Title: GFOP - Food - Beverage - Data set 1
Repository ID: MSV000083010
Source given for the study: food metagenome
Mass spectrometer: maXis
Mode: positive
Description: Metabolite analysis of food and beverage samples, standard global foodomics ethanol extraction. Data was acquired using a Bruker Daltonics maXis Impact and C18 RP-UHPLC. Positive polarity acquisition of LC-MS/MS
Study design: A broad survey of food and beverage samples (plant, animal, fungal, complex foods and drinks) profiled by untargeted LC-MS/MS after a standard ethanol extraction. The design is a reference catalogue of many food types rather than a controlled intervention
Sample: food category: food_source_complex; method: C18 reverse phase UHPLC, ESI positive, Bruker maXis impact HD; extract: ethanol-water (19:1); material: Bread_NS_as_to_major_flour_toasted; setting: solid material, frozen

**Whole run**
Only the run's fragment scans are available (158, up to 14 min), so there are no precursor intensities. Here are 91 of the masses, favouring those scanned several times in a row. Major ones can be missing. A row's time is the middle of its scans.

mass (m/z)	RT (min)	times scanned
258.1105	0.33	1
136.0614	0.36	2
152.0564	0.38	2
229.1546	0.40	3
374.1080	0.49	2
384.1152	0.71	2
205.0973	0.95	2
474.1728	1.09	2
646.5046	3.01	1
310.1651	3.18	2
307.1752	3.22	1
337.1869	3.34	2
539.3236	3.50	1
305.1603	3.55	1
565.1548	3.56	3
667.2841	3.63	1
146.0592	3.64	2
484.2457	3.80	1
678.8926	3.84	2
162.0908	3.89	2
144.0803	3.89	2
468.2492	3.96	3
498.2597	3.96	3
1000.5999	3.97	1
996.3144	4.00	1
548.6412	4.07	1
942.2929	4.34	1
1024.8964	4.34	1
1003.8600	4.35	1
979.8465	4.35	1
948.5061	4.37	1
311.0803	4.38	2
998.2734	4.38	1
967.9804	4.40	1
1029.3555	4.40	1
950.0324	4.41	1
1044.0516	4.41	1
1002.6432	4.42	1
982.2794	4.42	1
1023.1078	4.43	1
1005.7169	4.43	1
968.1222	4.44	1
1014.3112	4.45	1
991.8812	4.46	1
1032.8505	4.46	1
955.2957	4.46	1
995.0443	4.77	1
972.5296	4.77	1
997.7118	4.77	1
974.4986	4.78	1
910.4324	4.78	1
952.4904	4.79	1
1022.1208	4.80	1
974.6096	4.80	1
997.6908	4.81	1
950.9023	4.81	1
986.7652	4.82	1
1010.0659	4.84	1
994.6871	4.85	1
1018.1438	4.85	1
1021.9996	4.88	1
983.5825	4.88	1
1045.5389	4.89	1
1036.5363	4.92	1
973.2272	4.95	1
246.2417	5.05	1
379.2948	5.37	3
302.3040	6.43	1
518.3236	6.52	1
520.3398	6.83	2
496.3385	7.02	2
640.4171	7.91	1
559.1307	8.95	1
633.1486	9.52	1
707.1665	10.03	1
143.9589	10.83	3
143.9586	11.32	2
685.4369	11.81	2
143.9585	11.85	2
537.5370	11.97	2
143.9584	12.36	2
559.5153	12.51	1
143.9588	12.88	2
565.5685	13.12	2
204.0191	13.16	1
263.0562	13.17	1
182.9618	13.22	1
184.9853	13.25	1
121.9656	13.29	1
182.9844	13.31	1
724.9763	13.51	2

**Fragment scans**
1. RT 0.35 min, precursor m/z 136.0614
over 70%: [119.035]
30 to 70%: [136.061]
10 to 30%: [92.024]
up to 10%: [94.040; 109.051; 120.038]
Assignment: [M+H]+ of Adenine (C5H5N5); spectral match. Nc1ncnc2[nH]cnc12. Class: Organoheterocyclic compounds > Imidazopyrimidines.
Peaks: 92.024: C4H2N3+; 94.040: C4H4N3+; 109.051: C4H5N4+; 119.035: C5H3N4+; 136.061: C5H6N5+ precursor

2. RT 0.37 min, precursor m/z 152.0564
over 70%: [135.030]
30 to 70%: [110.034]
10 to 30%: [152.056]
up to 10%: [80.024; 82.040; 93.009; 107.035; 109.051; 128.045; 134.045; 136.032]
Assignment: Putatively guanine (C5H5N5O, [M+H]+): Nc1nc(=O)c2[nH]cnc2[nH]1 The isomer Isoguanine (Nc1nc(=O)[nH]c2nc[nH]c12) fits about as well. Belongs to Imidazopyrimidines.
Peaks: 109.051: C4H5N4+; 110.034: C4H4N3O+; 134.045: C5H4N5+; 135.030: C5H3N4O+; 152.056: C5H6N5O+ precursor

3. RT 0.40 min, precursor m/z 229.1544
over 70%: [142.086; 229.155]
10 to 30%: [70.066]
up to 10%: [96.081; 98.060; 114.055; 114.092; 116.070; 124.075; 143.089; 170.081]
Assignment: [M]+ of C11H21N2O3; best candidate, uncertain: Tmap, CC(C(=O)N1CCCC1C(=O)[O-])[N+](C)(C)C. (p = 0.69).
Chance of each structure: Tmap, CC(C(=O)N1CCCC1C(=O)[O-])[N+](C)(C)C as [M]+, p=69%; C[N+](C)(C)CCC(=O)N1CCCC1C(=O)O as [M]+ (in silico), p=3%; none of these, p=28%
Peaks: 96.081: C6H10N+; 114.055: C5H8NO2+; 124.075: C7H10NO+; 142.086: C7H12NO2+; 229.155: C11H21N2O3+ precursor

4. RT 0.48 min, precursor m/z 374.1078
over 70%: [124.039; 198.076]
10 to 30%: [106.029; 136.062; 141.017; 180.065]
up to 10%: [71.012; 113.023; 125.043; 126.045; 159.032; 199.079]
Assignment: C15H20NO10+; most likely C15H19NO10 as [M+H]+. No structure assigned. (p = 0.96). Likely class: Organooxygen compounds.
Chance of each structure for C15H19NO10 [M+H]+: O=C(OCC(O)COC1OC(C(=O)O)C(O)C(O)C1O)c1cccnc1 (in silico), p=15%; O=C(OCC(CO)OC1OC(C(=O)O)C(O)C(O)C1O)c1cccnc1 (in silico), p=6%; none of these, p=79%
Peaks: 106.029: C6H4NO+; 113.023: C5H5O3+; 124.039: C6H6NO2+; 141.017: C6H5O4+; 180.065: C9H10NO3+; 198.076: C9H12NO4+

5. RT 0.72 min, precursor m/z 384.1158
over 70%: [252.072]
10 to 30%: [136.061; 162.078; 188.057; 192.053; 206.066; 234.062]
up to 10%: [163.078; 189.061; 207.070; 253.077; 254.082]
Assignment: S-N6-succinyladenosine, C14H17N5O8, [M+H]+, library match (level 2). SMILES O=C(O)CC(Nc1ncnc2c1ncn2C1OC(CO)C(O)C1O)C(=O)O. Belongs to Nucleosides, nucleotides, and analogues > Purine nucleosides.
Peaks: 162.078: C7H8N5+; 188.057: C8H6N5O+; 192.053: C9H8N2O3+•; 252.072: C9H10N5O4+ (*n1cnc2c(NC(CC(=O)O)C(=O)O)ncnc21)

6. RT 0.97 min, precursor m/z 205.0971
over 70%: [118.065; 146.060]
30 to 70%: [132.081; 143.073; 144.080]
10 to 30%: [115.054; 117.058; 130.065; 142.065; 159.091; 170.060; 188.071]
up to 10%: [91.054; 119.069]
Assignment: [M+H]+, C11H12N2O2, NC(Cc1c[nH]c2ccccc12)C(=O)O, Tryptophan [level 2]. (Indoles and derivatives).
Peaks: 91.054: C7H7+; 115.054: C9H7+; 118.065: C8H8N+ (*c1c[nH]c2ccccc12); 130.065: C9H8N+ indolylmethyl (quinolinium); 132.081: C9H10N+ (*Cc1c[nH]c2ccccc12); 142.065: C10H8N+; 143.073: C10H9N+•; 144.080: C10H10N+; 146.060: C9H8NO+; 159.091: C10H11N2+ tryptophan immonium; 170.060: C11H8NO+; 188.071: C11H10NO2+

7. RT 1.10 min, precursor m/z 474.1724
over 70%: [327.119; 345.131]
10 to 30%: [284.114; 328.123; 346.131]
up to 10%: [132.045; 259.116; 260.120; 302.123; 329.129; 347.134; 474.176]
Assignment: [M+H]+ of C20H23N7O7, probably Folinic acid, Nc1nc(=O)c2c([nH]1)NCC(CNc1ccc(C(=O)NC(CCC(=O)O)C(=O)O)cc1)N2C=O. (p = 0.75). Likely class: Carboxylic acids and derivatives.
Chance of each structure for C20H23N7O7 [M+H]+: Folinic acid, Nc1nc(=O)c2c([nH]1)NCC(CNc1ccc(C(=O)NC(CCC(=O)O)C(=O)O)cc1)N2C=O, p=75%; CN1C(=O)c2nc(N)nc(=O)n2CC1CNc1ccc(C(=O)NC(CCC(=O)O)C(=O)O)cc1, p=5%; 10-Formyltetrahydrofolate, Nc1nc2c(c(=O)[nH]1)NC(CN(C=O)c1ccc(C(=O)NC(CCC(=O)O)C(=O)O)cc1)CN2, p=3%; none of these, p=17%
Peaks: 132.045: C8H6NO+; 345.131: C15H17N6O4+; 346.131: C19H16N5O2+; 474.176: C20H24N7O7+ precursor

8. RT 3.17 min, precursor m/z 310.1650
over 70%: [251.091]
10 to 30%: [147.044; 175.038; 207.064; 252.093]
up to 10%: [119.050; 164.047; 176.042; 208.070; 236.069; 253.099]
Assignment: Level 2: Sinapine | C16H24NO5 | [M]+ | c1(C=CC(=O)OCC[N+](C)(C)C)cc(OC)c(O)c(OC)c1. Belongs to Phenylpropanoids and polyketides > Cinnamic acids and derivatives.
Peaks: 119.050: C8H7O+; 147.044: C9H7O2+ coumaroyl acylium; 207.064: C11H11O4+ (*C(=O)C=Cc1cc(OC)c(O)c(OC)c1); 251.091: C13H15O5+ (*CCOC(=O)C=Cc1cc(OC)c(O)c(OC)c1)

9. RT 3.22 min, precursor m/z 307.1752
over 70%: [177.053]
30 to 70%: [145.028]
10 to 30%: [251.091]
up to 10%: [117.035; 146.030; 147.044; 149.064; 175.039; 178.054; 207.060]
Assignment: [M+H]+ of C15H22N4O3; best candidate, uncertain: Feruloyl agmatine, COc1cc(C=CC(=O)NCCCCNC(=N)N)ccc1O. (p = 0.57). Likely class: Cinnamic acids and derivatives.
Chance of each structure for C15H22N4O3 [M+H]+: Feruloyl agmatine, COc1cc(C=CC(=O)NCCCCNC(=N)N)ccc1O, p=57%; none of these, p=43%
Peaks: 145.028: C9H5O2+; 147.044: C9H7O2+; 175.039: C10H7O3+

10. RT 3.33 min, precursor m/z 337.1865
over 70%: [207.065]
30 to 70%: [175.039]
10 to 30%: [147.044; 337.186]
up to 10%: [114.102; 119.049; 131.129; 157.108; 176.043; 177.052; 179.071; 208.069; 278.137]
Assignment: [M+H]+ of C16H24N4O4; best candidate, uncertain: Sinapoylagmatine, COc1cc(C=CC(=O)NCCCCN=C(N)N)cc(OC)c1O. (p = 0.66). Likely class: Cinnamic acids and derivatives.
Chance of each structure for C16H24N4O4 [M+H]+: Sinapoylagmatine, COc1cc(C=CC(=O)NCCCCN=C(N)N)cc(OC)c1O, p=66%; none of these, p=34%
Peaks: 119.049: C8H7O+; 147.044: C9H7O2+; 175.039: C10H7O3+; 207.065: C11H11O4+; 337.186: C16H25N4O4+ precursor

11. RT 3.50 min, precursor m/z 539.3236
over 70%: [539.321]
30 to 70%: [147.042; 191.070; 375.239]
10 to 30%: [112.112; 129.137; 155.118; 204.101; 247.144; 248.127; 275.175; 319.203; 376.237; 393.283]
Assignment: C30H43N4O5+; most likely C30H42N4O5 as [M+H]+. No structure assigned. (p = 0.98).
Chance of each structure for C30H42N4O5 [M+H]+: COc1ccc(C=CC(=O)N2CCCCNCCCNC(c3ccc(O)cc3)CC(=O)NCCC2)cc1OC (in silico), p=13%; none of these, p=87%
Peaks: 112.112: C7H14N+; 147.042: C7H5N3O+•; 155.118: C8H15N2O+; 191.070: C11H11O3+; 247.144: C14H19N2O2+; 248.127: C14H18NO3+; 275.175: C16H23N2O2+; 375.239: C20H31N4O3+; 376.237: C24H30N3O+; 393.283: C21H37N4O3+; 539.321: C30H43N4O5+ precursor

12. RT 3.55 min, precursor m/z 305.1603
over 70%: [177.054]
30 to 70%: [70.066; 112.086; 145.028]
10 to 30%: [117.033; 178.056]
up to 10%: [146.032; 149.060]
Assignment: C15H21N4O3+; most likely C15H20N4O3 as [M+H]+. No structure assigned. (p = 0.80). Likely class: Cinnamic acids and derivatives.
Chance of each structure for C15H20N4O3 [M+H]+: COc1cc(C=CC(=O)NC2CCCN2C(=N)N)ccc1O (in silico), p=17%; COc1ccc(C=CC(=O)NC2CCCN2C(=N)N)cc1O, p=6%; none of these, p=77%
Peaks: 70.066: C4H8N+; 112.086: C5H10N3+; 117.033: C8H5O+; 145.028: C9H5O2+; 149.060: C9H9O2+; 177.054: C10H9O3+

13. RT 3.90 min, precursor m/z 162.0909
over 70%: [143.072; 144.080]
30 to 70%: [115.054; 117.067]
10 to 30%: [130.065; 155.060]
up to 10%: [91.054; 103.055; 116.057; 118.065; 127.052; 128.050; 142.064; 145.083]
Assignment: [M+H]+ of C10H11NO, probably Indole-3-ethanol, OCCc1c[nH]c2ccccc12. (p = 0.77). Likely class: Indoles and derivatives.
Chance of each structure for C10H11NO [M+H]+: Indole-3-ethanol, OCCc1c[nH]c2ccccc12, p=77%; none of these, p=23%
Peaks: 91.054: C7H7+; 103.055: C8H7+; 115.054: C9H7+; 118.065: C8H8N+; 128.050: C9H6N+; 130.065: C9H8N+ indolylmethyl (quinolinium); 143.072: C10H9N+•; 144.080: C10H10N+

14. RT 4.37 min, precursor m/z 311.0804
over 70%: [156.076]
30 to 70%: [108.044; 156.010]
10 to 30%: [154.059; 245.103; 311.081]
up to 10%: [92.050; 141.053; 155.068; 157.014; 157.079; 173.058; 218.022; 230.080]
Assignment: [M+H]+ of C12H14N4O4S, probably Sulfadimethoxine, COc1cc(NS(=O)(=O)c2ccc(N)cc2)nc(OC)n1. (p = 0.78). Likely class: Benzene and substituted derivatives.
Chance of each structure for C12H14N4O4S [M+H]+: Sulfadimethoxine, COc1cc(NS(=O)(=O)c2ccc(N)cc2)nc(OC)n1, p=78%; sulphamoprine, COc1cc(OC)nc(NS(=O)(=O)c2ccc(N)cc2)n1, p=9%; Sulfadoxine, COc1ncnc(NS(=O)(=O)c2ccc(N)cc2)c1OC, p=5%; none of these, p=8%
Peaks: 92.050: C6H6N+ (*c1ccc(N)cc1); 108.044: C6H6NO+; 156.010: C6H6NO2S+ (*S(=O)(=O)c1ccc(N)cc1); 156.076: C6H10N3O2+ (*Nc1cc(OC)nc(OC)n1); 218.022: C6H8N3O4S+ (*S(=O)(=O)Nc1cc(OC)nc(OC)n1); 245.103: C12H13N4O2+; 311.081: C12H15N4O4S+ precursor

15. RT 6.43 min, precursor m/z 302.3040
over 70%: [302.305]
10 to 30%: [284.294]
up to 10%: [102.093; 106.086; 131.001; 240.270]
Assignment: C18H40NO2+; most likely C18H39NO2 as [M+H]+. No structure assigned. (p = 0.89).
Chance of each structure for C18H39NO2 [M+H]+: 2,2'-(Tetradecylimino)diethanol, CCCCCCCCCCCCCCN(CCO)CCO, p=24%; none of these, p=76%
Peaks: 106.086: C4H12NO2+; 240.270: C16H34N+; 284.294: C18H38NO+; 302.305: C18H40NO2+ precursor

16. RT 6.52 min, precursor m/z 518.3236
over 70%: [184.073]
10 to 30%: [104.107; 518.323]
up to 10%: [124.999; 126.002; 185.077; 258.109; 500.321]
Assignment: LPC 18:3, C26H48NO7P, [M+H]+; lysophosphatidylcholine by its class-specific fragments. Double-bond position and branching are not determined.
Peaks: 104.107: C5H14NO+; 184.073: C5H15NO4P+; 518.323: C26H49NO7P+ precursor

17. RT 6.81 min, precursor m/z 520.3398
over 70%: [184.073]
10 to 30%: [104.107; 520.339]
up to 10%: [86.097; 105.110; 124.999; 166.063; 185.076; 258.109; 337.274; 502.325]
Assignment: Fragments are those of a lysophosphatidylcholine. Mass fits LPC 18:2, C26H50NO7P, as [M+H]+.
Peaks: 104.107: C5H14NO+; 124.999: C2H6O4P+; 184.073: C5H15NO4P+; 520.339: C26H51NO7P+ precursor

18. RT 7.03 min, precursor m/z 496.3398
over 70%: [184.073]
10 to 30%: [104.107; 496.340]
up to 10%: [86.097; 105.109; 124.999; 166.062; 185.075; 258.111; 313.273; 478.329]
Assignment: [M+H]+ of LPC 16:0, C24H50NO7P (rule-based lipid annotation).
Peaks: 86.097: C5H12N+; 104.107: C5H14NO+; 124.999: C2H6O4P+; 184.073: C5H15NO4P+; 313.273: C19H37O3+; 478.329: C24H49NO6P+; 496.340: C24H51NO7P+ precursor

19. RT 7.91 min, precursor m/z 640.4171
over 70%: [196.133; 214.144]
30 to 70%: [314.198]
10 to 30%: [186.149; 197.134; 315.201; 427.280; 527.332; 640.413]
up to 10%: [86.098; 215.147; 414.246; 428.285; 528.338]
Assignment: [M+H]+ of Enniatin B (C33H57N3O9); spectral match. CC(C)C1OC(=O)C(C(C)C)N(C)C(=O)C(C(C)C)OC(=O)C(C(C)C)N(C)C(=O)C(C(C)C)OC(=O)C(C(C)C)N(C)C1=O. Belongs to Peptidomimetics.
Peaks: 186.149: C10H20NO2+; 196.133: C11H18NO2+; 214.144: C11H20NO3+; 427.280: C22H39N2O6+; 527.332: C27H47N2O8+; 640.413: C33H58N3O9+ precursor

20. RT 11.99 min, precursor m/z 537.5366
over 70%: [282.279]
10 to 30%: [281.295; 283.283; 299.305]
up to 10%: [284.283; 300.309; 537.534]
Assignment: [M+H]+ of C34H68N2O2; a weak lead is N-[2-(hexadecanoylamino)ethyl]hexadecanamide, CCCCCCCCCCCCCCCC(=O)NCCNC(=O)CCCCCCCCCCCCCCC or something close to it. (p = 0.68). Likely class: Fatty Acyls.
Peaks: 281.295: C18H37N2+; 282.279: C18H36NO+; 299.305: C18H39N2O+; 537.534: C34H69N2O2+ precursor

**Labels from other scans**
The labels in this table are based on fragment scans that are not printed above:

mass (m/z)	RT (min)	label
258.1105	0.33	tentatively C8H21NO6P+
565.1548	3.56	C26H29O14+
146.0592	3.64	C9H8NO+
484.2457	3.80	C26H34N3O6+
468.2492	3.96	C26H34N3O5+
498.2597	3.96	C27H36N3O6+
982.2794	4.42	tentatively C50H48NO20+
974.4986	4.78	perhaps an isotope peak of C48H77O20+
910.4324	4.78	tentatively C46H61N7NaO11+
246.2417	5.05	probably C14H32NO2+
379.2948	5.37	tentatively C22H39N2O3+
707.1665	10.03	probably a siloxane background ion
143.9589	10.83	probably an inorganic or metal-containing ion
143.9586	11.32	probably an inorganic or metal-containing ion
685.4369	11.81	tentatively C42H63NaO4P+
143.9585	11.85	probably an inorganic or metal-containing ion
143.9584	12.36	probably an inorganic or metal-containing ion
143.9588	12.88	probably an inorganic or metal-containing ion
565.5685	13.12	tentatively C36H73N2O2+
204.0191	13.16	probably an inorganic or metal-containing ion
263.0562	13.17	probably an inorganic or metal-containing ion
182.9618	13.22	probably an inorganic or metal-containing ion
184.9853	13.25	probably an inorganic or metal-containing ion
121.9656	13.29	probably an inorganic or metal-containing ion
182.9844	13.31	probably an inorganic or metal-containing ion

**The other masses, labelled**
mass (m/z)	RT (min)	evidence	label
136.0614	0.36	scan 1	putatively Adenine, C5H5N5 [M+H]+
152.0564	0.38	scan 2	putatively guanine or an isomer, C5H5N5O [M+H]+
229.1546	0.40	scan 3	tentatively Tmap, C11H21N2O3 [M]+
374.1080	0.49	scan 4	probably C15H19NO10 [M+H]+
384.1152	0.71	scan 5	putatively S-N6-succinyladenosine, C14H17N5O8 [M+H]+
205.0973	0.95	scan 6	putatively Tryptophan, C11H12N2O2 [M+H]+
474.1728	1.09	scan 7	likely Folinic acid, C20H23N7O7 [M+H]+
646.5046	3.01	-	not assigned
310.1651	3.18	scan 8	putatively Sinapine, C16H24NO5 [M]+
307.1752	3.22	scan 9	tentatively Feruloyl agmatine, C15H22N4O3 [M+H]+
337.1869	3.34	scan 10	tentatively Sinapoylagmatine, C16H24N4O4 [M+H]+
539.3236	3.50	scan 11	probably C30H42N4O5 [M+H]+
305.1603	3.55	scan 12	probably C15H20N4O3 [M+H]+
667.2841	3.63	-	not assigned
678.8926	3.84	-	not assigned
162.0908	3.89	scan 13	likely Indole-3-ethanol, C10H11NO [M+H]+
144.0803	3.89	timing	probably [M+H-H2O]+ of the molecule that gives 162.0908 (likely Indole-3-ethanol)
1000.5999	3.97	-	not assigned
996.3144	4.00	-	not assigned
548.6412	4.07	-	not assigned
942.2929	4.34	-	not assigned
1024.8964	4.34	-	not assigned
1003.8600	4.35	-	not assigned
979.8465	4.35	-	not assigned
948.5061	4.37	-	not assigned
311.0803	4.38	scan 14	likely Sulfadimethoxine, C12H14N4O4S [M+H]+, often an added standard
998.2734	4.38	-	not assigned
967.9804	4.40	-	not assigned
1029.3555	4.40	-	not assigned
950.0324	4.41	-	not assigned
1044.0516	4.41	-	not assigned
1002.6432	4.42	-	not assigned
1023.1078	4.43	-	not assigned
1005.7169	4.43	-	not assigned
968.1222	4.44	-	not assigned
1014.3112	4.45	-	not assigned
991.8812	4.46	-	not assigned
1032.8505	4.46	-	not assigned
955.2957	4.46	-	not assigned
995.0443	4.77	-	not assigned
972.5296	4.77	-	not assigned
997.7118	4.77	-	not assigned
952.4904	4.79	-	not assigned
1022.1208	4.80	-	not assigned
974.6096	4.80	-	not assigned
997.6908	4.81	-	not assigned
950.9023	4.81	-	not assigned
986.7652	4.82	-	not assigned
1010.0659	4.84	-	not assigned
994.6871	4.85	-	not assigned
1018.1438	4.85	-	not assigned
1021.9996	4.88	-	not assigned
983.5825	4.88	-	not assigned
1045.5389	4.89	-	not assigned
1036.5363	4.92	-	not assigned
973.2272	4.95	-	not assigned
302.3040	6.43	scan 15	probably C18H39NO2 [M+H]+
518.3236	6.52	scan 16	LPC 18:3, C26H48NO7P [M+H]+
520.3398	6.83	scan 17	LPC 18:2, C26H50NO7P [M+H]+
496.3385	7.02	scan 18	LPC 16:0, C24H50NO7P [M+H]+
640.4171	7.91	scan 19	putatively Enniatin B, C33H57N3O9 [M+H]+
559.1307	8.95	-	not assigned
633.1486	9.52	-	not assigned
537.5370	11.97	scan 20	tentatively N-[2-(hexadecanoylamino)ethyl]hexadecanamide or an isomer, C34H68N2O2 [M+H]+, usually a lab contaminant
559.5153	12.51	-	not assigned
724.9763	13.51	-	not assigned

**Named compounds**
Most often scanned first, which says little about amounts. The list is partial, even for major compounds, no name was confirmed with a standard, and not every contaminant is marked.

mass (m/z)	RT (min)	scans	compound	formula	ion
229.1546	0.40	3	tentatively Tmap	C11H21N2O3	[M]+
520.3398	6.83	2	LPC 18:2	C26H50NO7P	[M+H]+
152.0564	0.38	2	putatively guanine or an isomer	C5H5N5O	[M+H]+
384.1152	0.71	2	putatively S-N6-succinyladenosine	C14H17N5O8	[M+H]+
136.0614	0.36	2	putatively Adenine	C5H5N5	[M+H]+
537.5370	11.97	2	tentatively N-[2-(hexadecanoylamino)ethyl]hexadecanamide or an isomer, usually a lab contaminant	C34H68N2O2	[M+H]+
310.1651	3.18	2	putatively Sinapine	C16H24NO5	[M]+
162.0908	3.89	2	likely Indole-3-ethanol	C10H11NO	[M+H]+
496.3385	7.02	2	LPC 16:0	C24H50NO7P	[M+H]+
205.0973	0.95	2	putatively Tryptophan	C11H12N2O2	[M+H]+
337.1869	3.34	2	tentatively Sinapoylagmatine	C16H24N4O4	[M+H]+
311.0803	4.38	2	likely Sulfadimethoxine, often an added standard	C12H14N4O4S	[M+H]+
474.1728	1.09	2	likely Folinic acid	C20H23N7O7	[M+H]+
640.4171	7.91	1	putatively Enniatin B	C33H57N3O9	[M+H]+
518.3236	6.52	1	LPC 18:3	C26H48NO7P	[M+H]+
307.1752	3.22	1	tentatively Feruloyl agmatine	C15H22N4O3	[M+H]+